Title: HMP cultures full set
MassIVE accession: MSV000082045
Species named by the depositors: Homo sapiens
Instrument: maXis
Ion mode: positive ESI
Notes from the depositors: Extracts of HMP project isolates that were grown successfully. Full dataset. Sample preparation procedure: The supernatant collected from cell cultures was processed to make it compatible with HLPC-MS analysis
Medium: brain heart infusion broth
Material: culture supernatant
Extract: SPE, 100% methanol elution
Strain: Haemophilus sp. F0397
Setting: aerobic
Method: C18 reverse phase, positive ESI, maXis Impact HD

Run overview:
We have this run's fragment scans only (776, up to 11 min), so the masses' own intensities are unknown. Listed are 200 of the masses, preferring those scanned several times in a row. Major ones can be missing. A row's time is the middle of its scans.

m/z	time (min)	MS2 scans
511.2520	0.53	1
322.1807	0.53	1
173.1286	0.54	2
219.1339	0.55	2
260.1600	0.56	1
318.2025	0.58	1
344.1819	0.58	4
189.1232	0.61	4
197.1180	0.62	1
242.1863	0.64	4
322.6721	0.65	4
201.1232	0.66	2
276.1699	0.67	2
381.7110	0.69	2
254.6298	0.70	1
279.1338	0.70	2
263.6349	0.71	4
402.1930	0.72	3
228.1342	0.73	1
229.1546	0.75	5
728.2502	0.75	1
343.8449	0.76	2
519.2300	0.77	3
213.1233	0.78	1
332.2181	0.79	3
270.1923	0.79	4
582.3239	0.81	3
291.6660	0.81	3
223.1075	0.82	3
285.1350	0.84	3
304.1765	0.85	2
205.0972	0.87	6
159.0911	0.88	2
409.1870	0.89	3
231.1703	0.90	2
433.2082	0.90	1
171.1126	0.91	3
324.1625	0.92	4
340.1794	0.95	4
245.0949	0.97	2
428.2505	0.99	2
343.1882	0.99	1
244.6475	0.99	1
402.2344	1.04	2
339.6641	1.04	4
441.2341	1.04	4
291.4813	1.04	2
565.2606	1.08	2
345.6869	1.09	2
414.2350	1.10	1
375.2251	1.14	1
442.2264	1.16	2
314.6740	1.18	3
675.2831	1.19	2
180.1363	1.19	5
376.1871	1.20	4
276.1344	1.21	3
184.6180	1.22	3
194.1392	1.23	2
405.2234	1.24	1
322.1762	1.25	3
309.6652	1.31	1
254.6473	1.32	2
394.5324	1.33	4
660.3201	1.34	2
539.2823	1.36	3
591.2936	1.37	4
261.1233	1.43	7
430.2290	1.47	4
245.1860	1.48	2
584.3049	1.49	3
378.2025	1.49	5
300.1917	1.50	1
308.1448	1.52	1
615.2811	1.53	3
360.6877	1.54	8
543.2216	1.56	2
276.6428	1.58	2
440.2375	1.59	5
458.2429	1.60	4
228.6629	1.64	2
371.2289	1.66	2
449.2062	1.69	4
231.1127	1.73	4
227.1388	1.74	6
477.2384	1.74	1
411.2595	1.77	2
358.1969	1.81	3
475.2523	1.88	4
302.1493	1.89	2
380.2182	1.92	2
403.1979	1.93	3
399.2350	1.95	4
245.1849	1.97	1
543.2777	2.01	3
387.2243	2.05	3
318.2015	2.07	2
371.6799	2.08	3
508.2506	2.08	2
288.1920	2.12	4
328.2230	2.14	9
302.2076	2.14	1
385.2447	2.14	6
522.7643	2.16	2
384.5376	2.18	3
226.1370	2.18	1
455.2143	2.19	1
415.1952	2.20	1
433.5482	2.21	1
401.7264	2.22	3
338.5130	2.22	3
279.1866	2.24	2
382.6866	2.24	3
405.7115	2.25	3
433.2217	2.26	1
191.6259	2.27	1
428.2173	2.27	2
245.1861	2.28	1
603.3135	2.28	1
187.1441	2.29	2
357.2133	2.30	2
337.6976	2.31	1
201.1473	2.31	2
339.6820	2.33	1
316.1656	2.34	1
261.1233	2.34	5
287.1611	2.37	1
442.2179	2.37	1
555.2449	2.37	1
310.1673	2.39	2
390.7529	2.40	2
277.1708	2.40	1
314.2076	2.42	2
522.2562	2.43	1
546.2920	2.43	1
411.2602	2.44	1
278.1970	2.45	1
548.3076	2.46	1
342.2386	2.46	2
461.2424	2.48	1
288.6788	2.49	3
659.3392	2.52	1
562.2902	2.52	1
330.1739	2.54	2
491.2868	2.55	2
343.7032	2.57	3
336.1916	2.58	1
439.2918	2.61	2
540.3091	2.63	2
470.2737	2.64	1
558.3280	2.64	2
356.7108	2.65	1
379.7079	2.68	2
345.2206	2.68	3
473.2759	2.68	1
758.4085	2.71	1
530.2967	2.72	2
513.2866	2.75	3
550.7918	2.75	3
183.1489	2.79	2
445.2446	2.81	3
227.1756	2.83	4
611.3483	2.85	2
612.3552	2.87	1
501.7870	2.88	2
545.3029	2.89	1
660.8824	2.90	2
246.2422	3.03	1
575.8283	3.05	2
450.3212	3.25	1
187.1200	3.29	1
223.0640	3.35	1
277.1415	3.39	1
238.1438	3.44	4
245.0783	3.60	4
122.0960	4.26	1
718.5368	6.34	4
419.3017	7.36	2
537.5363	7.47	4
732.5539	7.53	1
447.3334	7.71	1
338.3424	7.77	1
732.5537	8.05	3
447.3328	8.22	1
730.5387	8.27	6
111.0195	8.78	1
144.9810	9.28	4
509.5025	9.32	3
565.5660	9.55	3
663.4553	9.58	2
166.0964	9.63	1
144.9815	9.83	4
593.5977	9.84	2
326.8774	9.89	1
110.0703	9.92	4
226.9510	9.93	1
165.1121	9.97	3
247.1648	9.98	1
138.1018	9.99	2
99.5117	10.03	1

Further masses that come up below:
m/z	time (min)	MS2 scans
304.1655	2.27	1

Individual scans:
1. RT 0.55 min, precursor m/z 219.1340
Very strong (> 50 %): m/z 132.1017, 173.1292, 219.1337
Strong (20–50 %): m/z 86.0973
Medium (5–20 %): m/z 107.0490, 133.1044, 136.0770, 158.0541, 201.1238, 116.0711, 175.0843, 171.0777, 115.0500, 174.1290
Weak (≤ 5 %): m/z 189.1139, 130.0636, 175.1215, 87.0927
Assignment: [M+H]+ of C9H18N2O4; a weak lead is Serylleucine, CC(C)CC(NC(=O)C(N)CO)C(=O)O or something close to it. Estimated probability 0.55. Likely class: Carboxylic acids and derivatives.

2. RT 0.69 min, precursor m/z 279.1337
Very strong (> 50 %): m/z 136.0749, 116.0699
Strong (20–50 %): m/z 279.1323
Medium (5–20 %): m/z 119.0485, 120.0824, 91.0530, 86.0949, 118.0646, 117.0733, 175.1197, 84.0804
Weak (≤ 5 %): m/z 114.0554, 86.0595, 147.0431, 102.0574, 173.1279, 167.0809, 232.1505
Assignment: Formula C14H18N2O4, ion [M+H]+. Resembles tyrosyl-proline (NC(Cc1ccc(O)cc1)C(=O)N1CCCC1C(=O)O) but not peak for peak; possibly an isomer. Compound class: Carboxylic acids and derivatives.

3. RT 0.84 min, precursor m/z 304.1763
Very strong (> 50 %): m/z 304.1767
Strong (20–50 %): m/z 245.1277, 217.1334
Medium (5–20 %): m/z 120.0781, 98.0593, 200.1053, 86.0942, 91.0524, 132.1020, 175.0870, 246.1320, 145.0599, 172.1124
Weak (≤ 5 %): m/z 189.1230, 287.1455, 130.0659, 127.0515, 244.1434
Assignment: Likely N=C(N)NCCCC1NC(=O)C(Cc2ccccc2)NC1=O or a close isomer (C15H21N5O2, [M+H]+). Estimated probability 0.75. Likely class: Carboxylic acids and derivatives.

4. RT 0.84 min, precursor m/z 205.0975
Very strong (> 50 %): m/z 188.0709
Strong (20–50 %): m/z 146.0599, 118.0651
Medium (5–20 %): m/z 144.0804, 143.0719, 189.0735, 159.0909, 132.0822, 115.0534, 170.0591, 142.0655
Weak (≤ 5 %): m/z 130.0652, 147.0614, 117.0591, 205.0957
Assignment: Level 2: Tryptophan | C11H12N2O2 | [M+H]+ | NC(Cc1c[nH]c2ccccc12)C(=O)O. Compound class: Organoheterocyclic compounds / Indoles and derivatives.

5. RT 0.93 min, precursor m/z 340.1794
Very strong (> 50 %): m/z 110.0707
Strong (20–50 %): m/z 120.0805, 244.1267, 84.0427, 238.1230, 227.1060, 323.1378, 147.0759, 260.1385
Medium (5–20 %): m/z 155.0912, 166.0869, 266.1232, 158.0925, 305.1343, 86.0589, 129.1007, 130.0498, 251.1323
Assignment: [M+H]+ of C18H21N5O2; a weak lead is Alogliptin, Cn1c(=O)cc(N2CCCC(N)C2)n(Cc2ccccc2C#N)c1=O or something close to it. This scan alone may not settle the call. Estimated probability 0.69.
Structure candidates for C18H21N5O2 [M+H]+, most likely first: Alogliptin, Cn1c(=O)cc(N2CCCC(N)C2)n(Cc2ccccc2C#N)c1=O (0.36); other (0.64)

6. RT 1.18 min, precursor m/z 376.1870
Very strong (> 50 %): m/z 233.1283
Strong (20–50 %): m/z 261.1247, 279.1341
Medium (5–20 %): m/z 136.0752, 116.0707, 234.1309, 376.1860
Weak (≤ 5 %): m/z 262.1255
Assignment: Likely Pro-Tyr-Pro, O=C(NC(Cc1ccc(O)cc1)C(=O)N1CCCC1C(=O)O)C1CCCN1 or a close isomer (C19H25N3O5, [M+H]+). Estimated probability 0.73.

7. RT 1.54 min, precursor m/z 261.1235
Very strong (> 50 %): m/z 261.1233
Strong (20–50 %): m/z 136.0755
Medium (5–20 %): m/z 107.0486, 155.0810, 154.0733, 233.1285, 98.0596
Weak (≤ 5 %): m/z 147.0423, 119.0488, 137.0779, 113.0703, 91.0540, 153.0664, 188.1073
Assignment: Formula C14H16N2O3, ion [M+H]+. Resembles cyclo(tyrosyl-prolyl) (O=C1C(Cc2ccc(O)cc2)N=C(O)C2CCCN12) but not peak for peak; possibly an isomer. Belongs to Carboxylic acids and derivatives.

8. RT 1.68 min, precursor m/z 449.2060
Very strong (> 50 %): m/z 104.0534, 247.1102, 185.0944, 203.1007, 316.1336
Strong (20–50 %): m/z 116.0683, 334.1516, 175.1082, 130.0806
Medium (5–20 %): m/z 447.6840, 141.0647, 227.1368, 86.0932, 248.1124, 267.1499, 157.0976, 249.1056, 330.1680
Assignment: Likely CSCCC(NC(=O)C(NC(=O)C(N)C(C)O)C(C)O)C(=O)N1CCCC1C(=O)O or a close isomer (C18H32N4O7S, [M+H]+). Estimated probability 0.74. Likely class: Carboxylic acids and derivatives.

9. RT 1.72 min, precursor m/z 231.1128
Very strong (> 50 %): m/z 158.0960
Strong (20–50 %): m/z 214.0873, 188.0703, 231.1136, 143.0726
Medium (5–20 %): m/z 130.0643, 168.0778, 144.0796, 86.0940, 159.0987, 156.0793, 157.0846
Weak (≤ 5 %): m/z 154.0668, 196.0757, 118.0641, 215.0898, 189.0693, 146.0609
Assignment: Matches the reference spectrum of Tetrahydroharman-3-carboxylic acid. Formula C13H14N2O2, ion [M+H]+, structure CC1NC(C(=O)O)Cc2c1[nH]c1ccccc21. Belongs to Alkaloids and derivatives > Harmala alkaloids.

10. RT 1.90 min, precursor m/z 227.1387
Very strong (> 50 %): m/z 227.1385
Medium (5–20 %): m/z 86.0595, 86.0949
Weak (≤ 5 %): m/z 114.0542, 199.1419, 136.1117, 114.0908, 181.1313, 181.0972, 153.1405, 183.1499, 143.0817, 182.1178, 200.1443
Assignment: [M+H]+, C11H18N2O3, CC(C)CC1NC(=O)C2CC(O)CN2C1=O, cyclo(L-Leu-L-4-Hyp) [level 2] Regioisomers cannot be ruled out by MS2. Class: Organic acids and derivatives / Carboxylic acids and derivatives.

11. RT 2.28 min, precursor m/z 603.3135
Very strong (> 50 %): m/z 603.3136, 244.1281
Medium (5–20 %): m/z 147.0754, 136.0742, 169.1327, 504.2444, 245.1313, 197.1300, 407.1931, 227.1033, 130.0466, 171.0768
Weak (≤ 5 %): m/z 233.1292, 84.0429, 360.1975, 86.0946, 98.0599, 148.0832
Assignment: Likely CC(C)C(N)C(=O)N1CCCC1C(=O)NC(Cc1ccc(O)cc1)C(=O)N1CCCC1C(=O)NC(CCC(N)=O)C(=O)O or a close isomer (C29H42N6O8, [M+H]+). Estimated probability 0.75. Likely class: Polypeptides.

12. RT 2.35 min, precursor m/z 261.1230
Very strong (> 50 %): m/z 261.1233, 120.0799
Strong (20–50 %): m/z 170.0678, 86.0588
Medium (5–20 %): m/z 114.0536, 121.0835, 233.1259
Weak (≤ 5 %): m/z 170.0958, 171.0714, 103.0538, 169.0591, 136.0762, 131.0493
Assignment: C14H16N2O3, [M+H]+: cyclo(Phe-4-Hyp) or an isomer (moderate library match). O=C1NC(Cc2ccccc2)C(=O)N2CC(O)CC12. Belongs to Organic acids and derivatives / Carboxylic acids and derivatives.

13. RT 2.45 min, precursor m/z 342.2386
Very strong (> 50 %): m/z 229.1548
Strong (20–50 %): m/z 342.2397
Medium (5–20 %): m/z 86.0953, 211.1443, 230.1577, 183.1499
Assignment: C17H31N3O4, seen as [M+H]+. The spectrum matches diprotin A, CCC(C)C(N)C(=O)N1CCCC1C(=O)NC(C(=O)O)C(C)CC (MSI level 2). Isomers are not excluded. (Organic acids and derivatives / Carboxylic acids and derivatives)

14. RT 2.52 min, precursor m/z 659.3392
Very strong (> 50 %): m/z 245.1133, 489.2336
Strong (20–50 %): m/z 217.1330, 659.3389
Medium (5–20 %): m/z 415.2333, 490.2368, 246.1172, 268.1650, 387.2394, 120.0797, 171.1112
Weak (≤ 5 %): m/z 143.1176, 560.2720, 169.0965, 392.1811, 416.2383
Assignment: Likely CC(NC(=O)C(N)C(C)C)C(=O)N1CCCC1C(=O)NC(Cc1ccccc1)C(=O)N1CCCC1C(=O)NC(CCC(=O)O)C(=O)O or a close isomer (C32H46N6O9, [M+H]+). Estimated probability 0.79. Likely class: Carboxylic acids and derivatives.

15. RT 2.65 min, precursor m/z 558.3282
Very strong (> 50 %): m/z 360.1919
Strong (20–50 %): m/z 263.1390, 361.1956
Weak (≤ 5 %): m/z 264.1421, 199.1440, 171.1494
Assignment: Likely CC(C)C(N)C(=O)NC(C(=O)N1CCCC1C(=O)N1CCCC1C(=O)NC(Cc1ccccc1)C(=O)O)C(C)C or a close isomer (C29H43N5O6, [M+H]+). Estimated probability 0.78. Likely class: Polypeptides.

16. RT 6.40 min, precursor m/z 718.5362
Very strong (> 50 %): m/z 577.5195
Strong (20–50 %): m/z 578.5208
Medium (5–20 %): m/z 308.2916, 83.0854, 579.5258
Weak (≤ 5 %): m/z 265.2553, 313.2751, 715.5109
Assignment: Lipid: PE 34:1 (C39H76NO8P, [M+H]+).

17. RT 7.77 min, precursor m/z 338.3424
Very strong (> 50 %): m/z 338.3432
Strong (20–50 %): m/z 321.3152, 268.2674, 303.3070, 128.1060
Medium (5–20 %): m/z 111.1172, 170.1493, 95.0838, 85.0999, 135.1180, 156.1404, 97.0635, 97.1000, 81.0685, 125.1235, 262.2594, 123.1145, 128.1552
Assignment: Precursor loses NH3 to 321.3152. Likely the lipid FA 22:1 amide (C22H43NO, [M+H]+).

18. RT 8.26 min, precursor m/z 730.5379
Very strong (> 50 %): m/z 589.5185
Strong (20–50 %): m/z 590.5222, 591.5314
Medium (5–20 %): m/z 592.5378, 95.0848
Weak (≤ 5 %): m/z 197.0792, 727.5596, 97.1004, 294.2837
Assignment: Lipid: PE 35:2 (C40H76NO8P, [M+H]+).

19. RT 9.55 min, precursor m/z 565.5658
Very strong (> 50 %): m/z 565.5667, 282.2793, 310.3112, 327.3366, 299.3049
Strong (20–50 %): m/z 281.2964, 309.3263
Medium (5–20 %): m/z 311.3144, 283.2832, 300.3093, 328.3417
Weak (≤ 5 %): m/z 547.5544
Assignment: Likely N-[2-(hexadecanoylamino)ethyl]octadecanamide, CCCCCCCCCCCCCCCCCC(=O)NCCNC(=O)CCCCCCCCCCCCCCC or a close isomer (C36H72N2O2, [M+H]+). Estimated probability 0.73. Likely class: Fatty Acyls.

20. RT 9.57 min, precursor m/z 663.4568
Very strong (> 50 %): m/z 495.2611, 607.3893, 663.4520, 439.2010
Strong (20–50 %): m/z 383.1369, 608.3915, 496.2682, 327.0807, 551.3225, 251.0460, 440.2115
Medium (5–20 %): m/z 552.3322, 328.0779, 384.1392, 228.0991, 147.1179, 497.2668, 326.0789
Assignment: Precursor loses C4H8 to 607.3893. [M+H]+ of C42H63O4P, probably Tris(2,4-di-tert-butylphenyl)phosphate, CC(C)(C)c1ccc(OP(=O)(Oc2ccc(C(C)(C)C)cc2C(C)(C)C)Oc2ccc(C(C)(C)C)cc2C(C)(C)C)c(C(C)(C)C)c1. Estimated probability 0.81. Likely class: Organic phosphoric acids and derivatives.
Structure candidates for C42H63O4P [M+H]+, most likely first: Tris(2,4-di-tert-butylphenyl)phosphate, CC(C)(C)c1ccc(OP(=O)(Oc2ccc(C(C)(C)C)cc2C(C)(C)C)Oc2ccc(C(C)(C)C)cc2C(C)(C)C)c(C(C)(C)C)c1 (0.81); other (0.19)

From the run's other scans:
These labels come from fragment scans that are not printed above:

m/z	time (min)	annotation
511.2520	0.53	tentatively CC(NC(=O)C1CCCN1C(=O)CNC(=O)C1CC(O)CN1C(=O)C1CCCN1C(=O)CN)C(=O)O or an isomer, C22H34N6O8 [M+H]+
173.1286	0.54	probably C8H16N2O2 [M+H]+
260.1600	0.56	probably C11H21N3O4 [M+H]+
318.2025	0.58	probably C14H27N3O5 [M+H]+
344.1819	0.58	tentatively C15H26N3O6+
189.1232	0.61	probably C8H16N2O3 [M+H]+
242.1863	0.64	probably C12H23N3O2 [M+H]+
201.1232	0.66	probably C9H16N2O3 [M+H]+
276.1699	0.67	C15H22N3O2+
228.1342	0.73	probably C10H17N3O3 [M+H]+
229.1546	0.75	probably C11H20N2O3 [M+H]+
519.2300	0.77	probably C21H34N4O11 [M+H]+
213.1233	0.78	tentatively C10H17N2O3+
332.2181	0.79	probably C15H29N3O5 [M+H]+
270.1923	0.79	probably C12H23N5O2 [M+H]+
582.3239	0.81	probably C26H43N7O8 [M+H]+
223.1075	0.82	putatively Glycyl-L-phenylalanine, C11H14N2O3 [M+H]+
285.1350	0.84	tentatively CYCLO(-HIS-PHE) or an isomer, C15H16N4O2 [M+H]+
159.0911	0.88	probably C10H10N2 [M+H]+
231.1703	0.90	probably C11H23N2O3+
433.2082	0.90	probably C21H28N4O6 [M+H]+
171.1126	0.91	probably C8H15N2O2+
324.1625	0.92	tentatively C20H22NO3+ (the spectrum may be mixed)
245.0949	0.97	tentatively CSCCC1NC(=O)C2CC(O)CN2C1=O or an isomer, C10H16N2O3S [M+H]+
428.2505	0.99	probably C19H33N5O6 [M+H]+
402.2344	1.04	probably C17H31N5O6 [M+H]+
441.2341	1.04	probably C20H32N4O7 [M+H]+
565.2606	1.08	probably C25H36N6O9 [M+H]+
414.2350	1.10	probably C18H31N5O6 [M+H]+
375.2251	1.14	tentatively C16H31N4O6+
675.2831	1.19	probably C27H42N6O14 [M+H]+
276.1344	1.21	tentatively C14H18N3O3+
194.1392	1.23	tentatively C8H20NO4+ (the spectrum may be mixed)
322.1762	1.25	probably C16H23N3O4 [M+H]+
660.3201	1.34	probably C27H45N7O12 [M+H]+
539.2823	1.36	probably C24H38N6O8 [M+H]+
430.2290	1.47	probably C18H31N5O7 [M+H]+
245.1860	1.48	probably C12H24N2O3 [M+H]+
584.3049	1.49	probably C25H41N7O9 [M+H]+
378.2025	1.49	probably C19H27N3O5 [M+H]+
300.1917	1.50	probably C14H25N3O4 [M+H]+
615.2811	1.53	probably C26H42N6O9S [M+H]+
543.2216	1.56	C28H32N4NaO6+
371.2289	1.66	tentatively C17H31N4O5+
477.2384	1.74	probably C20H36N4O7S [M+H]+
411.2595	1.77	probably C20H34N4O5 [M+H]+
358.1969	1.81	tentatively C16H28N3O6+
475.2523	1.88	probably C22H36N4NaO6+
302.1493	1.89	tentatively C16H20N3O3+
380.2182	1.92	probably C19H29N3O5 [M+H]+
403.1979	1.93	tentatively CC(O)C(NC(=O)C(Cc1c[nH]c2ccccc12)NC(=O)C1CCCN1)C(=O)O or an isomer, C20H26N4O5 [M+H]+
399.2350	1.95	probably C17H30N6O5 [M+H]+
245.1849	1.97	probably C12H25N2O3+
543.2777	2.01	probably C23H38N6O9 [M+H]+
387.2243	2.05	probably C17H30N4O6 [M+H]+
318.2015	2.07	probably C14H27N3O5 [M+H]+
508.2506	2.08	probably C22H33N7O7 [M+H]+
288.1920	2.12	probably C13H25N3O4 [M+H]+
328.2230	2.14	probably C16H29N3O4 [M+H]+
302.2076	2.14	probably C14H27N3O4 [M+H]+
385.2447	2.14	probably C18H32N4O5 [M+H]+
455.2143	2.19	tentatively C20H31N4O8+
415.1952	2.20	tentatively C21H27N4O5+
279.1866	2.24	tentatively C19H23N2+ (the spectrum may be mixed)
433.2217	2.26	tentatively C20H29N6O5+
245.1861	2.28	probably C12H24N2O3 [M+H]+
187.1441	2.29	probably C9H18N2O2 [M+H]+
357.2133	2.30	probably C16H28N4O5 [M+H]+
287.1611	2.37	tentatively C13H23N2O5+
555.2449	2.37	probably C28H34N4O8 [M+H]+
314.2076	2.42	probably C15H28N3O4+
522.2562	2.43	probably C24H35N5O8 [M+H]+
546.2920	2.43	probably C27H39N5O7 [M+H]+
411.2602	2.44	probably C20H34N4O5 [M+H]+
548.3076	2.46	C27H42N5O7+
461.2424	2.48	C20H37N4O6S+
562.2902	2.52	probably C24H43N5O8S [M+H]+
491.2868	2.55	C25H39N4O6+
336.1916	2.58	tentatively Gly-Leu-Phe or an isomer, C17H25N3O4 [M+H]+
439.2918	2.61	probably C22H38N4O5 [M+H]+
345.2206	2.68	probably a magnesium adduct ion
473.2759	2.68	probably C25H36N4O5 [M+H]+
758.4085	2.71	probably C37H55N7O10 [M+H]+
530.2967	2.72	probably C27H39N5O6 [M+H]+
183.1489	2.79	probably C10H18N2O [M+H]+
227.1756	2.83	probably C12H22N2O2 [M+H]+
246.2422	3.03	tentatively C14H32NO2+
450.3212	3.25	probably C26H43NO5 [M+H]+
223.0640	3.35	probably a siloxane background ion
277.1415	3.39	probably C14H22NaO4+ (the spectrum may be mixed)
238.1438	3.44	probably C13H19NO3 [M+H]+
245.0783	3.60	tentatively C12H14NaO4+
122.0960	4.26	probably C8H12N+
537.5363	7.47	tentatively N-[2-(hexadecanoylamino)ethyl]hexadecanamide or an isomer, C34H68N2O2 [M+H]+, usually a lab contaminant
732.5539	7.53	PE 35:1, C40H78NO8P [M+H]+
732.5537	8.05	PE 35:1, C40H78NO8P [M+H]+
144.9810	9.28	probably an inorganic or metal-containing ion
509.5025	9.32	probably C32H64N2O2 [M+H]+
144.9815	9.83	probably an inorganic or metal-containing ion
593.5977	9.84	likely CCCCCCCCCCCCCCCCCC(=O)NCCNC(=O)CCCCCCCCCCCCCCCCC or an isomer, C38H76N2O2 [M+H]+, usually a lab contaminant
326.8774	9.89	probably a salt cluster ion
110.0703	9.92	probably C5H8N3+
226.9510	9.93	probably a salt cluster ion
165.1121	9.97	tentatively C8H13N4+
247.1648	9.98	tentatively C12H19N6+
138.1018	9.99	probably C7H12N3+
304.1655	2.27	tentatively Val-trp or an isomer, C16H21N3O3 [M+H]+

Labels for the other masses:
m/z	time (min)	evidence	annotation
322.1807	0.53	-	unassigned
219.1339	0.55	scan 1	tentatively Serylleucine or an isomer, C9H18N2O4 [M+H]+
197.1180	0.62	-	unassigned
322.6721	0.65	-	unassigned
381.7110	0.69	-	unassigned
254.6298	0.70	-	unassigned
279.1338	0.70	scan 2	tentatively tyrosyl-proline or an isomer, C14H18N2O4 [M+H]+
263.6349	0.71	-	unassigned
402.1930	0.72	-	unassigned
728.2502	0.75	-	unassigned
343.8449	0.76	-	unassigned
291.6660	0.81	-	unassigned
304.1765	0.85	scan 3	likely N=C(N)NCCCC1NC(=O)C(Cc2ccccc2)NC1=O or an isomer, C15H21N5O2 [M+H]+
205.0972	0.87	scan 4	putatively Tryptophan, C11H12N2O2 [M+H]+
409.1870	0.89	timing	probably [2M+H]+ of the molecule that gives 205.0972 (putatively Tryptophan)
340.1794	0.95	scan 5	tentatively Alogliptin or an isomer, C18H21N5O2 [M+H]+
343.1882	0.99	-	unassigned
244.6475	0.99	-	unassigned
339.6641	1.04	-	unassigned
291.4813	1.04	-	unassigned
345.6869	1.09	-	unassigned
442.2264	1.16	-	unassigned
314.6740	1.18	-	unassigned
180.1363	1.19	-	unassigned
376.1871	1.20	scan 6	likely Pro-Tyr-Pro or an isomer, C19H25N3O5 [M+H]+
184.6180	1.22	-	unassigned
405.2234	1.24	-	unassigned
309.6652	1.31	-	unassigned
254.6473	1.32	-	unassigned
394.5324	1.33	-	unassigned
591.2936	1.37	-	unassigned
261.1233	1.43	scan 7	tentatively cyclo(tyrosyl-prolyl) or an isomer, C14H16N2O3 [M+H]+
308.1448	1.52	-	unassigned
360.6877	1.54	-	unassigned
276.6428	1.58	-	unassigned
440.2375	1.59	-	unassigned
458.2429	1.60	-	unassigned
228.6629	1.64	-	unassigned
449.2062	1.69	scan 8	likely CSCCC(NC(=O)C(NC(=O)C(N)C(C)O)C(C)O)C(=O)N1CCCC1C(=O)O or an isomer, C18H32N4O7S [M+H]+
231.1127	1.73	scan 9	putatively Tetrahydroharman-3-carboxylic acid, C13H14N2O2 [M+H]+
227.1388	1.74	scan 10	putatively cyclo(L-Leu-L-4-Hyp) or an isomer, C11H18N2O3 [M+H]+
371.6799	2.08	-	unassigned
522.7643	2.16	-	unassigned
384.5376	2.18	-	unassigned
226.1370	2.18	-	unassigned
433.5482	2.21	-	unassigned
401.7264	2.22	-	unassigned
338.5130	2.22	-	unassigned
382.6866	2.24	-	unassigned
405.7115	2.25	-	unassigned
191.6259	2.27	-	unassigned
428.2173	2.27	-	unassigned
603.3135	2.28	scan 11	likely CC(C)C(N)C(=O)N1CCCC1C(=O)NC(Cc1ccc(O)cc1)C(=O)N1CCCC1C(=O)NC(CCC(N)=O)C(=O)O or an isomer, C29H42N6O8 [M+H]+
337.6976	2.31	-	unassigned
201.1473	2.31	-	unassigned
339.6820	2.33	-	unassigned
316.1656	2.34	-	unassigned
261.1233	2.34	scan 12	tentatively cyclo(Phe-4-Hyp) or an isomer, C14H16N2O3 [M+H]+
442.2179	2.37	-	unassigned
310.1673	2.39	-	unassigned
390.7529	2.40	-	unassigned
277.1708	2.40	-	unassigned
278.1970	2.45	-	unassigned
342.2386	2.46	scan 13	putatively diprotin A or an isomer, C17H31N3O4 [M+H]+
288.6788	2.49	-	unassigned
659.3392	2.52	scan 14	likely CC(NC(=O)C(N)C(C)C)C(=O)N1CCCC1C(=O)NC(Cc1ccccc1)C(=O)N1CCCC1C(=O)NC(CCC(=O)O)C(=O)O or an isomer, C32H46N6O9 [M+H]+
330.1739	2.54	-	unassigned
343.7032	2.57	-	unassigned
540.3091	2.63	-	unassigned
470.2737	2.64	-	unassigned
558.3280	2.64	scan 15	likely CC(C)C(N)C(=O)NC(C(=O)N1CCCC1C(=O)N1CCCC1C(=O)NC(Cc1ccccc1)C(=O)O)C(C)C or an isomer, C29H43N5O6 [M+H]+
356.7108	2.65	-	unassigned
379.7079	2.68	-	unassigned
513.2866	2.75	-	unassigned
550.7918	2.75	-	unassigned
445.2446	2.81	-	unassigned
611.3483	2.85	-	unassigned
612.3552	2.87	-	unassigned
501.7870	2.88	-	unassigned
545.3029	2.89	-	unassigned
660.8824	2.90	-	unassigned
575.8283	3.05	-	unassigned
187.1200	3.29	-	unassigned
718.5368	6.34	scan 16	PE 34:1, C39H76NO8P [M+H]+
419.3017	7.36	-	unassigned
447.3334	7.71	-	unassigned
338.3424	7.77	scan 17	likely FA 22:1 amide, C22H43NO [M+H]+, usually a lab contaminant
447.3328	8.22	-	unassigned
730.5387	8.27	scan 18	PE 35:2, C40H76NO8P [M+H]+
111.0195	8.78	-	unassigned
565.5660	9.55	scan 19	likely N-[2-(hexadecanoylamino)ethyl]octadecanamide or an isomer, C36H72N2O2 [M+H]+, usually a lab contaminant
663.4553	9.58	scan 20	likely Tris(2,4-di-tert-butylphenyl)phosphate, C42H63O4P [M+H]+, usually a lab contaminant
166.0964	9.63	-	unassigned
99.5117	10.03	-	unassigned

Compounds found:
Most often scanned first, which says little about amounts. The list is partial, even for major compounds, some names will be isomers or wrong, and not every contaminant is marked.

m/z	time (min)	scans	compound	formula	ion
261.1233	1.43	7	tentatively cyclo(tyrosyl-prolyl) or an isomer	C14H16N2O3	[M+H]+
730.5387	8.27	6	PE 35:2	C40H76NO8P	[M+H]+
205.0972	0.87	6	putatively Tryptophan	C11H12N2O2	[M+H]+
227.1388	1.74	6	putatively cyclo(L-Leu-L-4-Hyp) or an isomer	C11H18N2O3	[M+H]+
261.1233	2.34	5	tentatively cyclo(Phe-4-Hyp) or an isomer	C14H16N2O3	[M+H]+
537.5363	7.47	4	tentatively N-[2-(hexadecanoylamino)ethyl]hexadecanamide or an isomer, usually a lab contaminant	C34H68N2O2	[M+H]+
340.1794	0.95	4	tentatively Alogliptin or an isomer	C18H21N5O2	[M+H]+
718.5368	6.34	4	PE 34:1	C39H76NO8P	[M+H]+
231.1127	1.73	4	putatively Tetrahydroharman-3-carboxylic acid	C13H14N2O2	[M+H]+
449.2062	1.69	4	likely CSCCC(NC(=O)C(NC(=O)C(N)C(C)O)C(C)O)C(=O)N1CCCC1C(=O)O or an isomer	C18H32N4O7S	[M+H]+
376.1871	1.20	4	likely Pro-Tyr-Pro or an isomer	C19H25N3O5	[M+H]+
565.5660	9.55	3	likely N-[2-(hexadecanoylamino)ethyl]octadecanamide or an isomer, usually a lab contaminant	C36H72N2O2	[M+H]+
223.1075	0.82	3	putatively Glycyl-L-phenylalanine	C11H14N2O3	[M+H]+
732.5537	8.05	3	PE 35:1	C40H78NO8P	[M+H]+
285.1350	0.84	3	tentatively CYCLO(-HIS-PHE) or an isomer	C15H16N4O2	[M+H]+
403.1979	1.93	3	tentatively CC(O)C(NC(=O)C(Cc1c[nH]c2ccccc12)NC(=O)C1CCCN1)C(=O)O or an isomer	C20H26N4O5	[M+H]+
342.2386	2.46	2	putatively diprotin A or an isomer	C17H31N3O4	[M+H]+
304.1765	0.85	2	likely N=C(N)NCCCC1NC(=O)C(Cc2ccccc2)NC1=O or an isomer	C15H21N5O2	[M+H]+
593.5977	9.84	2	likely CCCCCCCCCCCCCCCCCC(=O)NCCNC(=O)CCCCCCCCCCCCCCCCC or an isomer, usually a lab contaminant	C38H76N2O2	[M+H]+
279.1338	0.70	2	tentatively tyrosyl-proline or an isomer	C14H18N2O4	[M+H]+
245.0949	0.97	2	tentatively CSCCC1NC(=O)C2CC(O)CN2C1=O or an isomer	C10H16N2O3S	[M+H]+
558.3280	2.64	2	likely CC(C)C(N)C(=O)NC(C(=O)N1CCCC1C(=O)N1CCCC1C(=O)NC(Cc1ccccc1)C(=O)O)C(C)C or an isomer	C29H43N5O6	[M+H]+
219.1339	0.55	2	tentatively Serylleucine or an isomer	C9H18N2O4	[M+H]+
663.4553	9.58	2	likely Tris(2,4-di-tert-butylphenyl)phosphate, usually a lab contaminant	C42H63O4P	[M+H]+
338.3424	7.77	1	likely FA 22:1 amide, usually a lab contaminant	C22H43NO	[M+H]+
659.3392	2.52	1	likely CC(NC(=O)C(N)C(C)C)C(=O)N1CCCC1C(=O)NC(Cc1ccccc1)C(=O)N1CCCC1C(=O)NC(CCC(=O)O)C(=O)O or an isomer	C32H46N6O9	[M+H]+
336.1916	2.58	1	tentatively Gly-Leu-Phe or an isomer	C17H25N3O4	[M+H]+
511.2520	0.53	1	tentatively CC(NC(=O)C1CCCN1C(=O)CNC(=O)C1CC(O)CN1C(=O)C1CCCN1C(=O)CN)C(=O)O or an isomer	C22H34N6O8	[M+H]+
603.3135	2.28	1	likely CC(C)C(N)C(=O)N1CCCC1C(=O)NC(Cc1ccc(O)cc1)C(=O)N1CCCC1C(=O)NC(CCC(N)=O)C(=O)O or an isomer	C29H42N6O8	[M+H]+
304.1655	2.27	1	tentatively Val-trp or an isomer	C16H21N3O3	[M+H]+